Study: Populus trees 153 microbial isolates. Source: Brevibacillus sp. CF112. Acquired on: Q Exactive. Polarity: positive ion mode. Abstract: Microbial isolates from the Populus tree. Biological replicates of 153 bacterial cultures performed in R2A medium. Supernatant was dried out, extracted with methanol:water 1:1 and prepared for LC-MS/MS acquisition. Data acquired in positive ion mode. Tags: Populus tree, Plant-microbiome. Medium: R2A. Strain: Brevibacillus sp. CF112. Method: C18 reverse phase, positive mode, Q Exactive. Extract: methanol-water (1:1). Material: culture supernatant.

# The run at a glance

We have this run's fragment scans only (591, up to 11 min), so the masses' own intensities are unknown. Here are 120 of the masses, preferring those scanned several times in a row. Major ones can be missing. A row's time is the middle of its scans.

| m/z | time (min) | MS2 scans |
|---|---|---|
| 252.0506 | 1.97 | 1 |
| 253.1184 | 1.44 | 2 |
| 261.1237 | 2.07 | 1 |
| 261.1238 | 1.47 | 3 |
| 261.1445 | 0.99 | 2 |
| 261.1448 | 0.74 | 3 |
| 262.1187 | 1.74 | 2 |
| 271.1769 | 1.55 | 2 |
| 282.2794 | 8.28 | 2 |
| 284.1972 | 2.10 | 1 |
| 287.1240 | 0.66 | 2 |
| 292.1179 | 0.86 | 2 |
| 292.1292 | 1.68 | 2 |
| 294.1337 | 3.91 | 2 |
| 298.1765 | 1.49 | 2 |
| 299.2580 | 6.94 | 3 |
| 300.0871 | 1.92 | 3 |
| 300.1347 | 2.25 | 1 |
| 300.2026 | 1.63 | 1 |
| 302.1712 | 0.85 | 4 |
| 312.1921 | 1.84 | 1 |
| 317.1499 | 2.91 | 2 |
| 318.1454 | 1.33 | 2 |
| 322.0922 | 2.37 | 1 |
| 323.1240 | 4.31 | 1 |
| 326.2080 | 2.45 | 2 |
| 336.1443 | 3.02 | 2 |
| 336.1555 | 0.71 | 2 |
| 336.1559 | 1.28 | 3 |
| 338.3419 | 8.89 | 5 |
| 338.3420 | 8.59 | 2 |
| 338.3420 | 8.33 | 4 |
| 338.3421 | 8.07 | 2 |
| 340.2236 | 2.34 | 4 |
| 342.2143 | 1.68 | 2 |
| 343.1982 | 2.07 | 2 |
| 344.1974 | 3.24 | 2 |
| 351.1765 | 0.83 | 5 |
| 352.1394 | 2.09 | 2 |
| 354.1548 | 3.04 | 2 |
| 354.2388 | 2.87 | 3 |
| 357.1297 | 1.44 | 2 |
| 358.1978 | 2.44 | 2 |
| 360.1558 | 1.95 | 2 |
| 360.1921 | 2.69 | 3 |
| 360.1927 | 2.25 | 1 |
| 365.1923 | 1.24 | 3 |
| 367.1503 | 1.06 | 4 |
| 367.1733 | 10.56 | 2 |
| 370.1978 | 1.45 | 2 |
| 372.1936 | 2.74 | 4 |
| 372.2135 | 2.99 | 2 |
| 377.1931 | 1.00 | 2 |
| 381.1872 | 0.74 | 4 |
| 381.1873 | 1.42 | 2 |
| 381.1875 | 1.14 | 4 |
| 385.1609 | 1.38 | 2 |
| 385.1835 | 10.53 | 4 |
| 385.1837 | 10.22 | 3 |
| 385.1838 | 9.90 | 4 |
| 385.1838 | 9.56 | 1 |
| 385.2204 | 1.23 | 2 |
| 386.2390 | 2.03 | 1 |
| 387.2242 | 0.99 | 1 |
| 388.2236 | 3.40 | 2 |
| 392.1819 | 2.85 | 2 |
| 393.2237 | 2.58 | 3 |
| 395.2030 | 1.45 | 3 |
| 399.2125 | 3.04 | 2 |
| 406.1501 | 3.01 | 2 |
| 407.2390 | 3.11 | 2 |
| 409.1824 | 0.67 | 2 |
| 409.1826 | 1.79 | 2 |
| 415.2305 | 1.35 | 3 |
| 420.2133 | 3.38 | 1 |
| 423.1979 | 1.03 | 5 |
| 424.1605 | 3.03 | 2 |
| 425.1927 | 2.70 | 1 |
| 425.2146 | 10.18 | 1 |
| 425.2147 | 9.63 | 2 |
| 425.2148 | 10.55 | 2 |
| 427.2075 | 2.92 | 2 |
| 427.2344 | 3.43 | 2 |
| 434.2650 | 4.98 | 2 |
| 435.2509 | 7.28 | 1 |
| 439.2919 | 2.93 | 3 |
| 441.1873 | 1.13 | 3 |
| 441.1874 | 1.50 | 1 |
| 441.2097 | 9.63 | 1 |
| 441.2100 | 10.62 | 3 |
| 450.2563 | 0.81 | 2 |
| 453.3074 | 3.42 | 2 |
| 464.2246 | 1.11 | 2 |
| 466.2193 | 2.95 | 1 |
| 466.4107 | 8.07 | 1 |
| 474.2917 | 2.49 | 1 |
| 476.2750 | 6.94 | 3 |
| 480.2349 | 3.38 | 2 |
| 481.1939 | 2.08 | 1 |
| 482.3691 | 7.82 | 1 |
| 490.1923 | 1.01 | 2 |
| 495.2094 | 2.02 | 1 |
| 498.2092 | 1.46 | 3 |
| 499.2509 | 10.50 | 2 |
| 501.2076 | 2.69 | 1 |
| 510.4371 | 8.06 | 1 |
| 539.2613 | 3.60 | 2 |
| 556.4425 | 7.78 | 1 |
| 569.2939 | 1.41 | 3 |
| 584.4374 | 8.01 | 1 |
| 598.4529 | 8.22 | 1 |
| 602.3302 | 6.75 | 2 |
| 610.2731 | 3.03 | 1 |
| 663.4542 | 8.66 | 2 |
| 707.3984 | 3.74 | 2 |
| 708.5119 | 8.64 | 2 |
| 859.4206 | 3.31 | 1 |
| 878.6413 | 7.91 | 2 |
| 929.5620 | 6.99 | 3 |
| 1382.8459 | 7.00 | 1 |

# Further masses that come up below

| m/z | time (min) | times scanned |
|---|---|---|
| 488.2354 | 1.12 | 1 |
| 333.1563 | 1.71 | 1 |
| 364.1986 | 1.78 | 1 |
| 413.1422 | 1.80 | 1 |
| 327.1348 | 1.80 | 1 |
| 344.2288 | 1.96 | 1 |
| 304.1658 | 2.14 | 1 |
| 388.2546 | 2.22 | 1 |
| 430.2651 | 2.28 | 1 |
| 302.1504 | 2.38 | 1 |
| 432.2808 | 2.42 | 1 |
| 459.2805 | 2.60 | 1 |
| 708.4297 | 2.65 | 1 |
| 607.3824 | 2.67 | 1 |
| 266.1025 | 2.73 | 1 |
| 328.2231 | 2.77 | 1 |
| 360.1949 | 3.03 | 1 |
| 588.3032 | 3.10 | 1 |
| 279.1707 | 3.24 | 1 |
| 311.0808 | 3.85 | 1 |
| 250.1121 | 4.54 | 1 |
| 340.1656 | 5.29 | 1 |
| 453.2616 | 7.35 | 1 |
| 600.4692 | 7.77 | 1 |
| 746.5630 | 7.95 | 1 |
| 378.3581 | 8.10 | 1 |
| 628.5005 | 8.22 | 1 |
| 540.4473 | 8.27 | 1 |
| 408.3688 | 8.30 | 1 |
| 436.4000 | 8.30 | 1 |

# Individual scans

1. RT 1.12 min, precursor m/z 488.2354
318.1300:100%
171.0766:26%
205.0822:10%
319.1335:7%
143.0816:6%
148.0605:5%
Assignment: [M+H]+ of C20H33N5O9; a weak lead is CC(C)CC(NC(=O)CN)C(=O)N1CC(O)CC1C(=O)NCC(=O)NC(CCC(=O)O)C(=O)O or something close to it. Estimated probability 0.51.
Fragment ions:
  m/z 318.1300 C12H20N3O7+
  m/z 205.0822 C7H13N2O5+
  m/z 171.0766 C7H11N2O3+
  m/z 148.0605 C5H10NO4+
  m/z 143.0816 C6H11N2O2+
Candidates for C20H33N5O9 [M+H]+, with the chance of each:
  CC(C)CC(NC(=O)CN)C(=O)N1CC(O)CC1C(=O)NCC(=O)NC(CCC(=O)O)C(=O)O, p=0.41
  CCC(C)C(NC(=O)CN)C(=O)N1CC(O)CC1C(=O)NCC(=O)NC(CCC(=O)O)C(=O)O (in silico), p=0.04
  none of these, p=0.55

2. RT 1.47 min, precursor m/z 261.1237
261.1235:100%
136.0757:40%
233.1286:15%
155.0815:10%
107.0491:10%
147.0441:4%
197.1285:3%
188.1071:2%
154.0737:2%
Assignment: Formula C14H16N2O3, ion [M+H]+. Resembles cyclo(tyrosyl-prolyl) (O=C1C(Cc2ccc(O)cc2)N=C(O)C2CCCN12) but not peak for peak; possibly an isomer.
Fragment ions:
  m/z 261.1235 C14H17N2O3+ (precursor)
  m/z 233.1286 C13H17N2O2+
  m/z 188.1071 C12H14NO+
  m/z 155.0815 C7H11N2O2+
  m/z 147.0441 C9H7O2+
  m/z 136.0757 C8H10NO+
  m/z 107.0491 C7H7O+

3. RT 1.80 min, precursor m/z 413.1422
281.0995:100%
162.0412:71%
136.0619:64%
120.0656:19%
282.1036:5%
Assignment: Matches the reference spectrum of N6-Threonylcarbamoyladenosine. Formula C15H20N6O8, ion [M+H]+, structure CC(O)C(NC(=O)Nc1ncnc2c1ncn2C1OC(CO)C(O)C1O)C(=O)O. Compound class: Nucleosides, nucleotides, and analogues / Purine nucleosides.
Fragment ions:
  m/z 281.0995 C10H13N6O4+ from *n1cnc2c(NC(=O)NC(C(=O)O)C(C)O)ncnc21
  m/z 162.0412 C6H4N5O+
  m/z 136.0619 C5H6N5+ protonated adenine

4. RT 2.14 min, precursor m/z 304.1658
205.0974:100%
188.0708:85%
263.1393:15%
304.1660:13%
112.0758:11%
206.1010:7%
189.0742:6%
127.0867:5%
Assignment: [M+H]+ of C16H21N3O3; a weak lead is Val-trp, CC(C)C(N)C(=O)NC(Cc1c[nH]c2ccccc12)C(=O)O or something close to it. Estimated probability 0.60. Class: Carboxylic acids and derivatives.
Fragment ions:
  m/z 304.1660 C16H22N3O3+ (precursor)
  m/z 263.1393 C14H19N2O3+
  m/z 205.0974 C11H13N2O2+
  m/z 188.0708 C11H10NO2+
  m/z 127.0867 C6H11N2O+
  m/z 112.0758 C6H10NO+

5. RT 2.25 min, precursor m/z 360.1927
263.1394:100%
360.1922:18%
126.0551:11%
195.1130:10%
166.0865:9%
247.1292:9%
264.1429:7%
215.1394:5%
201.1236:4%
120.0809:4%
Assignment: [M+H]+ of C19H25N3O4; a weak lead is Pro-Pro-Phe, O=C(O)C(Cc1ccccc1)NC(=O)C1CCCN1C(=O)C1CCCN1 or something close to it. Estimated probability 0.53. Class: Polypeptides.
Fragment ions:
  m/z 360.1922 C19H26N3O4+ (precursor)
  m/z 263.1394 C14H19N2O3+
  m/z 215.1394 C10H19N2O3+
  m/z 201.1236 C9H17N2O3+
  m/z 195.1130 C10H15N2O2+
  m/z 166.0865 C9H12NO2+
  m/z 126.0551 C6H8NO2+

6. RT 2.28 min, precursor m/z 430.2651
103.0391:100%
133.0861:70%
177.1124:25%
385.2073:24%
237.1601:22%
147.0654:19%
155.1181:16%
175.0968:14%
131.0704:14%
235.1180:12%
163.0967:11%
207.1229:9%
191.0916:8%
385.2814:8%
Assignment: [M+NH4]+ of C18H36O10; a weak lead is CCOC(=O)COCCOCCOCCOCCOCCOCCOCCO or something close to it. Estimated probability 0.50.
Fragment ions:
  m/z 385.2073 C16H33O10+
  m/z 235.1180 C10H19O6+
  m/z 207.1229 C9H19O5+
  m/z 191.0916 C8H15O5+
  m/z 177.1124 C8H17O4+
  m/z 175.0968 C8H15O4+
  m/z 163.0967 C7H15O4+
  m/z 147.0654 C6H11O4+
  m/z 133.0861 C6H13O3+
  m/z 131.0704 C6H11O3+
  m/z 103.0391 C4H7O3+

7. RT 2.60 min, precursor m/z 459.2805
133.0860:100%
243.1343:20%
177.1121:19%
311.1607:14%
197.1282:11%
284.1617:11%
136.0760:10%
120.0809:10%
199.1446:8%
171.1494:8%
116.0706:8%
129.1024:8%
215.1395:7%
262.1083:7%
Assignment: [M+H]+ of C20H42O11, probably decaethylene glycol, OCCOCCOCCOCCOCCOCCOCCOCCOCCOCCO. A better scan would help confirm this. Estimated probability 0.79.
Fragment ions:
  m/z 177.1121 C8H17O4+ from *CCOCCOCCOCCO
  m/z 133.0860 C6H13O3+ from *CCOCCOCCO
Candidates for C20H42O11 [M+H]+, with the chance of each:
  decaethylene glycol, OCCOCCOCCOCCOCCOCCOCCOCCOCCOCCO, p=0.79
  none of these, p=0.21

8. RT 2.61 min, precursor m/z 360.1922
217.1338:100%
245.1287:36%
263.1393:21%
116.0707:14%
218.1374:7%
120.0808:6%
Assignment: [M+H]+ of C19H25N3O4; probably Pro-Phe-Pro, O=C(NC(Cc1ccccc1)C(=O)N1CCCC1C(=O)O)C1CCCN1 or a near isomer. Estimated probability 0.73. Class: Polypeptides.
Fragment ions:
  m/z 263.1393 C14H19N2O3+
  m/z 245.1287 C14H17N2O2+
  m/z 217.1338 C13H17N2O+
  m/z 116.0707 C5H10NO2+

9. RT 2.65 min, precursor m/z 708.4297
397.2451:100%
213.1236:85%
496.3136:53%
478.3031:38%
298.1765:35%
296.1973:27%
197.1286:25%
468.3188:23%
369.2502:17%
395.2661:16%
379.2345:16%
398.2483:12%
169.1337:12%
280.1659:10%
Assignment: [M+H]+ of C34H57N7O9; probably CC(C)C(NC(=O)C(NC(=O)C1CCCN1C(=O)C(N)C(C)O)C(C)C)C(=O)NC(C(=O)N1CCCC1C(=O)N1CCCC1C(=O)O)C(C)C or a near isomer. Estimated probability 0.80. Class: Polypeptides.
Fragment ions:
  m/z 496.3136 C24H42N5O6+
  m/z 395.2661 C20H35N4O4+
  m/z 369.2502 C18H33N4O4+
  m/z 298.1765 C14H24N3O4+
  m/z 296.1973 C15H26N3O3+
  m/z 280.1659 C14H22N3O3+
  m/z 213.1236 C10H17N2O3+
  m/z 197.1286 C10H17N2O2+
  m/z 169.1337 C9H17N2O+

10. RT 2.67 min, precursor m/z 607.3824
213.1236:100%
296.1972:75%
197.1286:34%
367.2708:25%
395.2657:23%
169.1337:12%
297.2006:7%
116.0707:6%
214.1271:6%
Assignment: [M+H]+ of C30H50N6O7; a weak lead is CC(C)C(NC(=O)C1CCCN1)C(=O)NC(C(=O)NC(C(=O)N1CCCC1C(=O)N1CCCC1C(=O)O)C(C)C)C(C)C or something close to it. Estimated probability 0.65. Class: Polypeptides.
Fragment ions:
  m/z 395.2657 C20H35N4O4+
  m/z 296.1972 C15H26N3O3+
  m/z 213.1236 C10H17N2O3+
  m/z 197.1286 C10H17N2O2+
  m/z 169.1337 C9H17N2O+
  m/z 116.0707 C5H10NO2+

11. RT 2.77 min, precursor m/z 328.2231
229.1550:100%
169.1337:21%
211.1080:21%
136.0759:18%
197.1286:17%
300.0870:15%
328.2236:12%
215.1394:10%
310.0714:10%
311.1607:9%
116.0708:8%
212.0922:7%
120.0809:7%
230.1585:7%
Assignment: [M+H]+ of C16H29N3O4; a weak lead is CCC(C)C(NC(=O)C1CCCN1C(=O)C(N)C(C)C)C(=O)O or something close to it. Estimated probability 0.50.
Fragment ions:
  m/z 328.2236 C16H30N3O4+ (precursor)
  m/z 229.1550 C11H21N2O3+
  m/z 215.1394 C10H19N2O3+
  m/z 212.0922 C10H14NO4+
  m/z 211.1080 C10H15N2O3+
  m/z 197.1286 C10H17N2O2+
  m/z 169.1337 C9H17N2O+
  m/z 136.0759 C8H10NO+
  m/z 116.0708 C5H10NO2+

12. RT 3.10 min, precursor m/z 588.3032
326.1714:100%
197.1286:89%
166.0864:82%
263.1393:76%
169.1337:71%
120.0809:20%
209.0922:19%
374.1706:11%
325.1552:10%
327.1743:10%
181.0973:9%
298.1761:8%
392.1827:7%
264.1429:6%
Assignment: [M+H]+ of C29H41N5O8; probably CC(C)C(NC(=O)C1CCCN1)C(=O)NC(CCC(=O)O)C(=O)N1CCCC1C(=O)NC(Cc1ccccc1)C(=O)O or a near isomer. Estimated probability 0.79. Class: Polypeptides.
Fragment ions:
  m/z 392.1827 C19H26N3O6+
  m/z 374.1706 C19H24N3O5+
  m/z 326.1714 C15H24N3O5+
  m/z 325.1552 C19H21N2O3+
  m/z 298.1761 C14H24N3O4+
  m/z 263.1393 C14H19N2O3+
  m/z 209.0922 C10H13N2O3+
  m/z 197.1286 C10H17N2O2+
  m/z 181.0973 C9H13N2O2+
  m/z 169.1337 C9H17N2O+
  m/z 166.0864 C9H12NO2+

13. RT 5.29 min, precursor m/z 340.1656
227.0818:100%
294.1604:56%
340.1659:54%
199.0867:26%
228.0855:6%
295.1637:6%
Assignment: [M+H]+ of C19H21N3O3; a weak lead is Cc1nc(C(=O)NC(CC(C)C)C(=O)O)cc2c1[nH]c1ccccc12 or something close to it. Estimated probability 0.51. Class: Harmala alkaloids.
Fragment ions:
  m/z 340.1659 C19H22N3O3+ (precursor)
  m/z 294.1604 C18H20N3O+
  m/z 227.0818 C13H11N2O2+
  m/z 199.0867 C12H11N2O+

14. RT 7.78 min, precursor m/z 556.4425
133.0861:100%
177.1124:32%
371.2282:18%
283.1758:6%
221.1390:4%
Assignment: [M+NH4]+ of C28H58O9; a weak lead is Octaethylene glycol monododecyl ether, CCCCCCCCCCCCOCCOCCOCCOCCOCCOCCOCCOCCO or something close to it. Estimated probability 0.68.
Fragment ions:
  m/z 371.2282 C16H35O9+
  m/z 283.1758 C12H27O7+
  m/z 221.1390 C10H21O5+
  m/z 177.1124 C8H17O4+
  m/z 133.0861 C6H13O3+

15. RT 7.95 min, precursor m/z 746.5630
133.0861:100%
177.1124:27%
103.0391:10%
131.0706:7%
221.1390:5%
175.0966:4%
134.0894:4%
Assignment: [M+NH4]+ of C37H76O13; a weak lead is CCCCCCCCCCCCCOCCOCCOCCOCCOCCOCCOCCOCCOCCOCCOCCOCCO or something close to it. Estimated probability 0.51. Class: Organooxygen compounds.
Fragment ions:
  m/z 221.1390 C10H21O5+
  m/z 177.1124 C8H17O4+
  m/z 175.0966 C8H15O4+
  m/z 133.0861 C6H13O3+
  m/z 131.0706 C6H11O3+
  m/z 103.0391 C4H7O3+
Candidates for C37H76O13 [M+NH4]+, with the chance of each:
  CCCCCCCCCCCCCOCCOCCOCCOCCOCCOCCOCCOCCOCCOCCOCCOCCO, p=0.35
  CC(C)CCCCCCCCCCOCCOCCOCCOCCOCCOCCOCCOCCOCCOCCOCCOCCO, p=0.06
  none of these, p=0.59

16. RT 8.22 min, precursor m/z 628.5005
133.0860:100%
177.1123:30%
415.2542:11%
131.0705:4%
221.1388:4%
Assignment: [M+NH4]+ of C32H66O10; a weak lead is CCCCCCCCCCCCCCOCCOCCOCCOCCOCCOCCOCCOCCOCCO or something close to it. Estimated probability 0.52. Class: Organooxygen compounds.
Fragment ions:
  m/z 415.2542 C18H39O10+
  m/z 221.1388 C10H21O5+
  m/z 177.1123 C8H17O4+
  m/z 133.0860 C6H13O3+
  m/z 131.0705 C6H11O3+

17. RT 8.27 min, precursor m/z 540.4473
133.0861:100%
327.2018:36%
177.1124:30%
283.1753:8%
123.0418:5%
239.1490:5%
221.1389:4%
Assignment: [M+NH4]+ of C28H58O8; a weak lead is CCCCCCCCCCCCCCOCCOCCOCCOCCOCCOCCOCCO or something close to it. Estimated probability 0.51. Class: Organooxygen compounds.
Fragment ions:
  m/z 327.2018 C14H31O8+
  m/z 283.1753 C12H27O7+
  m/z 239.1490 C10H23O6+

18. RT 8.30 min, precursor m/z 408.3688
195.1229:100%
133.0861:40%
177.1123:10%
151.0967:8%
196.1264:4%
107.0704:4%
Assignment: [M+NH4]+ of C22H46O5; a weak lead is 2-[2-[2-(2-tetradecoxyethoxy)ethoxy]ethoxy]ethanol, CCCCCCCCCCCCCCOCCOCCOCCOCCO or something close to it. Estimated probability 0.69. Class: Organooxygen compounds.
Fragment ions:
  m/z 195.1229 C8H19O5+
  m/z 151.0967 C6H15O4+
  m/z 107.0704 C4H11O3+

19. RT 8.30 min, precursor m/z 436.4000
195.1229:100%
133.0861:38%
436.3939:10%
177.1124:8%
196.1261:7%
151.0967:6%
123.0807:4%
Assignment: [M+NH4]+ of C24H50O5; a weak lead is 2-[2-[2-(2-hexadecoxyethoxy)ethoxy]ethoxy]ethanol, CCCCCCCCCCCCCCCCOCCOCCOCCOCCO or something close to it. Estimated probability 0.69. Class: Organooxygen compounds.
Fragment ions:
  m/z 195.1229 C8H19O5+
  m/z 151.0967 C6H15O4+
  m/z 123.0807 C8H11O+

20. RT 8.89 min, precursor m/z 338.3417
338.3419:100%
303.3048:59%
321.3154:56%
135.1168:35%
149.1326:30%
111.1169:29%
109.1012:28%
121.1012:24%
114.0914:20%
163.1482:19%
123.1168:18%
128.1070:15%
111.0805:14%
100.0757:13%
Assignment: [M+H]+ of FA 22:1 amide, C22H43NO; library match, given at the level the spectrum supports. (fatty acid amide).
Fragment ions:
  m/z 338.3419 C22H44NO+ (precursor)
  m/z 321.3154 C22H41O+
  m/z 303.3048 C22H39+
  m/z 163.1482 C12H19+
  m/z 149.1326 C11H17+
  m/z 135.1168 C10H15+
  m/z 128.1070 C7H14NO+
  m/z 123.1168 C9H15+
  m/z 121.1012 C9H13+
  m/z 114.0914 C6H12NO+
  m/z 111.1169 C8H15+
  m/z 109.1012 C8H13+

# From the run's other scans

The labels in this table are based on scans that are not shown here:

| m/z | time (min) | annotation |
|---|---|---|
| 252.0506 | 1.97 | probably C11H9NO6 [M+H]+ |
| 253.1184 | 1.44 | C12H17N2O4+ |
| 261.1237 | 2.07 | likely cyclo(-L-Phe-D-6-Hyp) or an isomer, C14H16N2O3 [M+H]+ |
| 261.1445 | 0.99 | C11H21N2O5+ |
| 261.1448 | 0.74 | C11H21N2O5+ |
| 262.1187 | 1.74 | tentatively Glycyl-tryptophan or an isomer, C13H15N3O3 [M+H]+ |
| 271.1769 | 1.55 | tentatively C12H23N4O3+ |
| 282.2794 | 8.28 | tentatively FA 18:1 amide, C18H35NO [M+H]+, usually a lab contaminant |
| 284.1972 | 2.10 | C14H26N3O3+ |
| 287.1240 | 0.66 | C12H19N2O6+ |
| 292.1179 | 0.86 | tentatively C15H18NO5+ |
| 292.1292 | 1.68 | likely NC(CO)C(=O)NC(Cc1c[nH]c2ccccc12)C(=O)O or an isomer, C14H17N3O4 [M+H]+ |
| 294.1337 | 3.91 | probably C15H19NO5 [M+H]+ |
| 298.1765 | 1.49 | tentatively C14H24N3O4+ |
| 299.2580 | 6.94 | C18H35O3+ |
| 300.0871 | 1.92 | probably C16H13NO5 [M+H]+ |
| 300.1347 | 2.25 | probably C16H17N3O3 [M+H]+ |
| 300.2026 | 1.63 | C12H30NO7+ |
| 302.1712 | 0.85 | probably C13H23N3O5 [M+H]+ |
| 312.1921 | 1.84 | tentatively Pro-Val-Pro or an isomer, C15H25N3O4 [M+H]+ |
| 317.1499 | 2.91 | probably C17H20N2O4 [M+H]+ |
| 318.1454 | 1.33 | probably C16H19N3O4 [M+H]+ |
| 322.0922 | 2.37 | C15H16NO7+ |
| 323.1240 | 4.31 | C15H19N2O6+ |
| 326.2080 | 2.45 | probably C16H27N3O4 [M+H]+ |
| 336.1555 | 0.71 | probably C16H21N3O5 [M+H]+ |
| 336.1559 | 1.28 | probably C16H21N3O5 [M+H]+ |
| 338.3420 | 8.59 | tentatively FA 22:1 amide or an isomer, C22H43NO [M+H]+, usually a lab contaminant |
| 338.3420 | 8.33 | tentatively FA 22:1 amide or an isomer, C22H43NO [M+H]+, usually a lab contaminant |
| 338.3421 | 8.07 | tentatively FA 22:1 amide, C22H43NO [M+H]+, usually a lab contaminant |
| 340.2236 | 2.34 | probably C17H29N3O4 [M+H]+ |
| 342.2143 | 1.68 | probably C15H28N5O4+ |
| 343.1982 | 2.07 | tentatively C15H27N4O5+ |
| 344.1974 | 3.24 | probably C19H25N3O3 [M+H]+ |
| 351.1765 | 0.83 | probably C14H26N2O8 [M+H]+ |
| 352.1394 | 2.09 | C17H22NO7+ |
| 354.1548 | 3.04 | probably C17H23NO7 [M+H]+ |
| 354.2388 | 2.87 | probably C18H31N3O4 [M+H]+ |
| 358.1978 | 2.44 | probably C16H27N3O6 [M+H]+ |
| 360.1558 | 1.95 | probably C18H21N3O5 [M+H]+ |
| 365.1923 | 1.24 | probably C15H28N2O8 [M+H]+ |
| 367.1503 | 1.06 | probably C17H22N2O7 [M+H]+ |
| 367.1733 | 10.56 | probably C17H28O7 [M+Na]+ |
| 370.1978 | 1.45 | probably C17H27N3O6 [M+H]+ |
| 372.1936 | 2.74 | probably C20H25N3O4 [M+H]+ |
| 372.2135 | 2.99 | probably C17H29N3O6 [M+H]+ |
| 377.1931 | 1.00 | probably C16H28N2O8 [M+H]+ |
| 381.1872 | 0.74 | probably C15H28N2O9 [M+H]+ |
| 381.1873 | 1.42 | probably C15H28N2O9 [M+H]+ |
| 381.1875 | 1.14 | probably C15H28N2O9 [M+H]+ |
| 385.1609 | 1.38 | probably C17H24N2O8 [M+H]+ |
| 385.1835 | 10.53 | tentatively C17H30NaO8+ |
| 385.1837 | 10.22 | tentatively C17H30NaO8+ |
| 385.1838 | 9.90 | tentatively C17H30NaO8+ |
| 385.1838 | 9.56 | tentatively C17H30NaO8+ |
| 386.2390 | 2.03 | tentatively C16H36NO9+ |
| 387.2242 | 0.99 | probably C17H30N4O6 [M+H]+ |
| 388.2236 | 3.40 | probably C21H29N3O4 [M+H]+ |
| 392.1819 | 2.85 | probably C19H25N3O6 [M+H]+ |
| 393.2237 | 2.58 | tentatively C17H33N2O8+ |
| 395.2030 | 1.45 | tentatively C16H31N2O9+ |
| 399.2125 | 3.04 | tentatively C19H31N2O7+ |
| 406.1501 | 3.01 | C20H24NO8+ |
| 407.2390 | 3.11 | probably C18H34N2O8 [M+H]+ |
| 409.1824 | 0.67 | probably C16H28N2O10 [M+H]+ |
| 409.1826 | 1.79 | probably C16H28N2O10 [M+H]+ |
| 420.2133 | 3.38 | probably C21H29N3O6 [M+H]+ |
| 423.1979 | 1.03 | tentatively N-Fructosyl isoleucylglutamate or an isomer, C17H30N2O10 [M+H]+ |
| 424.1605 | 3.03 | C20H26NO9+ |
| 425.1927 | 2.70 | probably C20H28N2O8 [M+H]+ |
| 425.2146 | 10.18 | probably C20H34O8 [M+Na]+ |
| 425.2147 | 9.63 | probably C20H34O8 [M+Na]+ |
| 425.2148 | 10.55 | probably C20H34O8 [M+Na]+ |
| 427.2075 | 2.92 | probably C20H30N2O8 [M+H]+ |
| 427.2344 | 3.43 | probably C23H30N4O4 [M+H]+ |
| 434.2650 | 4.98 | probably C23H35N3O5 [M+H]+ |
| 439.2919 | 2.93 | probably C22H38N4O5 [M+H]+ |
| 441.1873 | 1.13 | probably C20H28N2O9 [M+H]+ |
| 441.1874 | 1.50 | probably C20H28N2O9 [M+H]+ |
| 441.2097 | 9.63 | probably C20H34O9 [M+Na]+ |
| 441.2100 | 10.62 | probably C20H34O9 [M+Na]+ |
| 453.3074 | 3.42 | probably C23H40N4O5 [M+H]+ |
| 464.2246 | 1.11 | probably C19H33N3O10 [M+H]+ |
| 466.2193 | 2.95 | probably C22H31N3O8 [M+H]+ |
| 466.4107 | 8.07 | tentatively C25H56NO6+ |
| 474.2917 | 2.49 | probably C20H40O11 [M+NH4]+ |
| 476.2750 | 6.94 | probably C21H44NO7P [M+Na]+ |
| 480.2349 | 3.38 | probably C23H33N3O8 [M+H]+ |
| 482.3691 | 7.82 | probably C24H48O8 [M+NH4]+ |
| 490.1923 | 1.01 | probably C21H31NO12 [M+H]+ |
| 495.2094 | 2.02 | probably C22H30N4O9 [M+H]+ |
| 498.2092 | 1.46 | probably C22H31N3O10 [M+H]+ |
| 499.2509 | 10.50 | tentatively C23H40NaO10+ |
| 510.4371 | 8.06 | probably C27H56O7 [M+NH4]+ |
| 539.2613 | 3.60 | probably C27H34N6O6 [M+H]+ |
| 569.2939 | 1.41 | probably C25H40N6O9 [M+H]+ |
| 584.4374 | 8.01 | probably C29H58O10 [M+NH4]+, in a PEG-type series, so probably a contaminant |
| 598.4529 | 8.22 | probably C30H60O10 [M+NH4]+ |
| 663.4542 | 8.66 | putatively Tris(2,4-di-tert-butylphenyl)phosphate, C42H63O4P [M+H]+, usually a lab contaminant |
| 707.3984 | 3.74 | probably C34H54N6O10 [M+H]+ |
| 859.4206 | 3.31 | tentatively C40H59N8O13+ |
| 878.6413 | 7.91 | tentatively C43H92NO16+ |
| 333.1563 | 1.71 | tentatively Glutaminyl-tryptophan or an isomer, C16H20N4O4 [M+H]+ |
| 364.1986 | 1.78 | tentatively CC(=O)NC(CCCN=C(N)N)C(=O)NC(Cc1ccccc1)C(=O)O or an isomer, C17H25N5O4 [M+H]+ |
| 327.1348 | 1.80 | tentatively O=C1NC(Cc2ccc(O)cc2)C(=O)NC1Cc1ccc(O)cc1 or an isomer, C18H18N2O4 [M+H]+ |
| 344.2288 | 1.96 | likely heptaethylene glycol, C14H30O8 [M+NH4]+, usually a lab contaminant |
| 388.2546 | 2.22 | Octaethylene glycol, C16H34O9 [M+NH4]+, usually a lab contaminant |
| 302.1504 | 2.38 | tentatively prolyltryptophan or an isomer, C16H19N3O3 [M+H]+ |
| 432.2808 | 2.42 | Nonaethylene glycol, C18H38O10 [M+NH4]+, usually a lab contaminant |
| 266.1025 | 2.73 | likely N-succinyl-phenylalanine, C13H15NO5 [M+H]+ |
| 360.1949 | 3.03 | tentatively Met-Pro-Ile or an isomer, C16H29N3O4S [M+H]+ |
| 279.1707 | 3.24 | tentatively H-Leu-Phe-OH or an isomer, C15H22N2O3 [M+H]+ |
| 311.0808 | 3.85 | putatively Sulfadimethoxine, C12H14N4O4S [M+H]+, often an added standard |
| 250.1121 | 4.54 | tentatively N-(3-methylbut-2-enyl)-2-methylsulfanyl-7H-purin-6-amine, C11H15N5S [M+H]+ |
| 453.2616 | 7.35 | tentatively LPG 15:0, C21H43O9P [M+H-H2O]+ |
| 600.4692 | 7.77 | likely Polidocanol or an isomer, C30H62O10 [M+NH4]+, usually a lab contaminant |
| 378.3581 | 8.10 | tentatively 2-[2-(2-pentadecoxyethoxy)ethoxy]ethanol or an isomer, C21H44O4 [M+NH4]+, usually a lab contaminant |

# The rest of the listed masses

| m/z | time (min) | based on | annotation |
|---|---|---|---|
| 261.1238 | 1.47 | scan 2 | tentatively cyclo(tyrosyl-prolyl) or an isomer, C14H16N2O3 [M+H]+ |
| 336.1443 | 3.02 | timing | probably [M+H-H2O]+ of the molecule that gives 354.1548 (C17H23NO7) |
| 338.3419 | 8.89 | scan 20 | putatively FA 22:1 amide, C22H43NO [M+H]+, usually a lab contaminant |
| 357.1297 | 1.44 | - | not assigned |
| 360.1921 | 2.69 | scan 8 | likely Pro-Phe-Pro or an isomer, C19H25N3O4 [M+H]+ |
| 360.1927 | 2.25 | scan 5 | tentatively Pro-Pro-Phe or an isomer, C19H25N3O4 [M+H]+ |
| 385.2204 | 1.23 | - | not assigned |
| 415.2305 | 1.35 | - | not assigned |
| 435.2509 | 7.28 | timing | probably [M+H-2H2O]+ of the molecule that gives 453.2616 (tentatively LPG 15:0) |
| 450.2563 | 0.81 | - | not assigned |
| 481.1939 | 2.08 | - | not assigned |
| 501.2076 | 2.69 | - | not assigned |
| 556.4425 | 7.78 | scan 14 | tentatively Octaethylene glycol monododecyl ether or an isomer, C28H58O9 [M+NH4]+, usually a lab contaminant |
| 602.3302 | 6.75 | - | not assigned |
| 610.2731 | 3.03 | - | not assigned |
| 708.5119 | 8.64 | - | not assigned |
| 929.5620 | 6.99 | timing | probably [2M+Na]+ of the molecule that gives 476.2750 (C21H44NO7P) |
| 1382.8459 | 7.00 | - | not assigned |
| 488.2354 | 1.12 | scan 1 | tentatively CC(C)CC(NC(=O)CN)C(=O)N1CC(O)CC1C(=O)NCC(=O)NC(CCC(=O)O)C(=O)O or an isomer, C20H33N5O9 [M+H]+ |
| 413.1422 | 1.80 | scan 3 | putatively N6-Threonylcarbamoyladenosine, C15H20N6O8 [M+H]+ |
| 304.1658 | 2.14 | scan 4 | tentatively Val-trp or an isomer, C16H21N3O3 [M+H]+ |
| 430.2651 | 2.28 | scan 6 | tentatively CCOC(=O)COCCOCCOCCOCCOCCOCCOCCO or an isomer, C18H36O10 [M+NH4]+, usually a lab contaminant |
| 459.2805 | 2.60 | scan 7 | likely decaethylene glycol, C20H42O11 [M+H]+, usually a lab contaminant |
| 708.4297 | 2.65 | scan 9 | likely CC(C)C(NC(=O)C(NC(=O)C1CCCN1C(=O)C(N)C(C)O)C(C)C)C(=O)NC(C(=O)N1CCCC1C(=O)N1CCCC1C(=O)O)C(C)C or an isomer, C34H57N7O9 [M+H]+ |
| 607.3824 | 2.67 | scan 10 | tentatively CC(C)C(NC(=O)C1CCCN1)C(=O)NC(C(=O)NC(C(=O)N1CCCC1C(=O)N1CCCC1C(=O)O)C(C)C)C(C)C or an isomer, C30H50N6O7 [M+H]+ |
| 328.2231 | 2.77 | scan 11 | tentatively CCC(C)C(NC(=O)C1CCCN1C(=O)C(N)C(C)C)C(=O)O or an isomer, C16H29N3O4 [M+H]+ |
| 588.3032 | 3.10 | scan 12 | likely CC(C)C(NC(=O)C1CCCN1)C(=O)NC(CCC(=O)O)C(=O)N1CCCC1C(=O)NC(Cc1ccccc1)C(=O)O or an isomer, C29H41N5O8 [M+H]+ |
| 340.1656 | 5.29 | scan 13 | tentatively Cc1nc(C(=O)NC(CC(C)C)C(=O)O)cc2c1[nH]c1ccccc12 or an isomer, C19H21N3O3 [M+H]+ |
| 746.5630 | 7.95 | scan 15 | tentatively CCCCCCCCCCCCCOCCOCCOCCOCCOCCOCCOCCOCCOCCOCCOCCOCCO or an isomer, C37H76O13 [M+NH4]+, usually a lab contaminant |
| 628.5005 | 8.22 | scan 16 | tentatively CCCCCCCCCCCCCCOCCOCCOCCOCCOCCOCCOCCOCCOCCO or an isomer, C32H66O10 [M+NH4]+, usually a lab contaminant |
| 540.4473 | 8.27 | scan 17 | tentatively CCCCCCCCCCCCCCOCCOCCOCCOCCOCCOCCOCCO or an isomer, C28H58O8 [M+NH4]+, usually a lab contaminant |
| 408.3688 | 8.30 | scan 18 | tentatively 2-[2-[2-(2-tetradecoxyethoxy)ethoxy]ethoxy]ethanol or an isomer, C22H46O5 [M+NH4]+, usually a lab contaminant |
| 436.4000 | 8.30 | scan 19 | tentatively 2-[2-[2-(2-hexadecoxyethoxy)ethoxy]ethoxy]ethanol or an isomer, C24H50O5 [M+NH4]+, usually a lab contaminant |

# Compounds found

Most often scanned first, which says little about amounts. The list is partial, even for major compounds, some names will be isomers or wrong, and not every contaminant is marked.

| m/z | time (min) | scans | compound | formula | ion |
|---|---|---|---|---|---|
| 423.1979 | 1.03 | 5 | tentatively N-Fructosyl isoleucylglutamate or an isomer | C17H30N2O10 | [M+H]+ |
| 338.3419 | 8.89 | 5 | putatively FA 22:1 amide, usually a lab contaminant | C22H43NO | [M+H]+ |
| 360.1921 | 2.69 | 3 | likely Pro-Phe-Pro or an isomer | C19H25N3O4 | [M+H]+ |
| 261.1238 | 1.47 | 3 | tentatively cyclo(tyrosyl-prolyl) or an isomer | C14H16N2O3 | [M+H]+ |
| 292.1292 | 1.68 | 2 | likely NC(CO)C(=O)NC(Cc1c[nH]c2ccccc12)C(=O)O or an isomer | C14H17N3O4 | [M+H]+ |
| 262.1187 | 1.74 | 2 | tentatively Glycyl-tryptophan or an isomer | C13H15N3O3 | [M+H]+ |
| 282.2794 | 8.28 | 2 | tentatively FA 18:1 amide, usually a lab contaminant | C18H35NO | [M+H]+ |
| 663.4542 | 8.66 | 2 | putatively Tris(2,4-di-tert-butylphenyl)phosphate, usually a lab contaminant | C42H63O4P | [M+H]+ |
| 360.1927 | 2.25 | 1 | tentatively Pro-Pro-Phe or an isomer | C19H25N3O4 | [M+H]+ |
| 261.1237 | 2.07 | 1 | likely cyclo(-L-Phe-D-6-Hyp) or an isomer | C14H16N2O3 | [M+H]+ |
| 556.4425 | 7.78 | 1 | tentatively Octaethylene glycol monododecyl ether or an isomer, usually a lab contaminant | C28H58O9 | [M+NH4]+ |
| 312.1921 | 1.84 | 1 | tentatively Pro-Val-Pro or an isomer | C15H25N3O4 | [M+H]+ |
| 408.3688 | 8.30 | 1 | tentatively 2-[2-[2-(2-tetradecoxyethoxy)ethoxy]ethoxy]ethanol or an isomer, usually a lab contaminant | C22H46O5 | [M+NH4]+ |
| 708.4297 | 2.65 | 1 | likely CC(C)C(NC(=O)C(NC(=O)C1CCCN1C(=O)C(N)C(C)O)C(C)C)C(=O)NC(C(=O)N1CCCC1C(=O)N1CCCC1C(=O)O)C(C)C or an isomer | C34H57N7O9 | [M+H]+ |
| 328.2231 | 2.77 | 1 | tentatively CCC(C)C(NC(=O)C1CCCN1C(=O)C(N)C(C)C)C(=O)O or an isomer | C16H29N3O4 | [M+H]+ |
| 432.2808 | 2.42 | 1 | Nonaethylene glycol, usually a lab contaminant | C18H38O10 | [M+NH4]+ |
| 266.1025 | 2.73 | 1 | likely N-succinyl-phenylalanine | C13H15NO5 | [M+H]+ |
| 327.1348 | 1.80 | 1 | tentatively O=C1NC(Cc2ccc(O)cc2)C(=O)NC1Cc1ccc(O)cc1 or an isomer | C18H18N2O4 | [M+H]+ |
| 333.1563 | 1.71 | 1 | tentatively Glutaminyl-tryptophan or an isomer | C16H20N4O4 | [M+H]+ |
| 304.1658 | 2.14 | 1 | tentatively Val-trp or an isomer | C16H21N3O3 | [M+H]+ |
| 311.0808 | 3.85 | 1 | putatively Sulfadimethoxine, often an added standard | C12H14N4O4S | [M+H]+ |
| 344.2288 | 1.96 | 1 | likely heptaethylene glycol, usually a lab contaminant | C14H30O8 | [M+NH4]+ |
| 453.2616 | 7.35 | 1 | tentatively LPG 15:0 | C21H43O9P | [M+H-H2O]+ |
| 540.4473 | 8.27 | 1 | tentatively CCCCCCCCCCCCCCOCCOCCOCCOCCOCCOCCOCCO or an isomer, usually a lab contaminant | C28H58O8 | [M+NH4]+ |
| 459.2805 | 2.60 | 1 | likely decaethylene glycol, usually a lab contaminant | C20H42O11 | [M+H]+ |
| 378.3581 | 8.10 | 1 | tentatively 2-[2-(2-pentadecoxyethoxy)ethoxy]ethanol or an isomer, usually a lab contaminant | C21H44O4 | [M+NH4]+ |
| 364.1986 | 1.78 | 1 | tentatively CC(=O)NC(CCCN=C(N)N)C(=O)NC(Cc1ccccc1)C(=O)O or an isomer | C17H25N5O4 | [M+H]+ |
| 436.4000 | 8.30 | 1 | tentatively 2-[2-[2-(2-hexadecoxyethoxy)ethoxy]ethoxy]ethanol or an isomer, usually a lab contaminant | C24H50O5 | [M+NH4]+ |
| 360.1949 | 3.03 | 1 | tentatively Met-Pro-Ile or an isomer | C16H29N3O4S | [M+H]+ |
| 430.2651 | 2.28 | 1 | tentatively CCOC(=O)COCCOCCOCCOCCOCCOCCOCCO or an isomer, usually a lab contaminant | C18H36O10 | [M+NH4]+ |
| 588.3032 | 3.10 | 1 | likely CC(C)C(NC(=O)C1CCCN1)C(=O)NC(CCC(=O)O)C(=O)N1CCCC1C(=O)NC(Cc1ccccc1)C(=O)O or an isomer | C29H41N5O8 | [M+H]+ |
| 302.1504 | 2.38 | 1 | tentatively prolyltryptophan or an isomer | C16H19N3O3 | [M+H]+ |
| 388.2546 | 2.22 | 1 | Octaethylene glycol, usually a lab contaminant | C16H34O9 | [M+NH4]+ |
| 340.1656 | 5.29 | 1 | tentatively Cc1nc(C(=O)NC(CC(C)C)C(=O)O)cc2c1[nH]c1ccccc12 or an isomer | C19H21N3O3 | [M+H]+ |
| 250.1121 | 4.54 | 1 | tentatively N-(3-methylbut-2-enyl)-2-methylsulfanyl-7H-purin-6-amine | C11H15N5S | [M+H]+ |
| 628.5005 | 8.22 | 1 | tentatively CCCCCCCCCCCCCCOCCOCCOCCOCCOCCOCCOCCOCCOCCO or an isomer, usually a lab contaminant | C32H66O10 | [M+NH4]+ |
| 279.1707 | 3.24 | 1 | tentatively H-Leu-Phe-OH or an isomer | C15H22N2O3 | [M+H]+ |
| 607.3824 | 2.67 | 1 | tentatively CC(C)C(NC(=O)C1CCCN1)C(=O)NC(C(=O)NC(C(=O)N1CCCC1C(=O)N1CCCC1C(=O)O)C(C)C)C(C)C or an isomer | C30H50N6O7 | [M+H]+ |
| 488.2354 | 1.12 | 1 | tentatively CC(C)CC(NC(=O)CN)C(=O)N1CC(O)CC1C(=O)NCC(=O)NC(CCC(=O)O)C(=O)O or an isomer | C20H33N5O9 | [M+H]+ |
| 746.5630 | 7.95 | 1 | tentatively CCCCCCCCCCCCCOCCOCCOCCOCCOCCOCCOCCOCCOCCOCCOCCOCCO or an isomer, usually a lab contaminant | C37H76O13 | [M+NH4]+ |
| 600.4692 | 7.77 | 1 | likely Polidocanol or an isomer, usually a lab contaminant | C30H62O10 | [M+NH4]+ |
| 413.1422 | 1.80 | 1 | putatively N6-Threonylcarbamoyladenosine | C15H20N6O8 | [M+H]+ |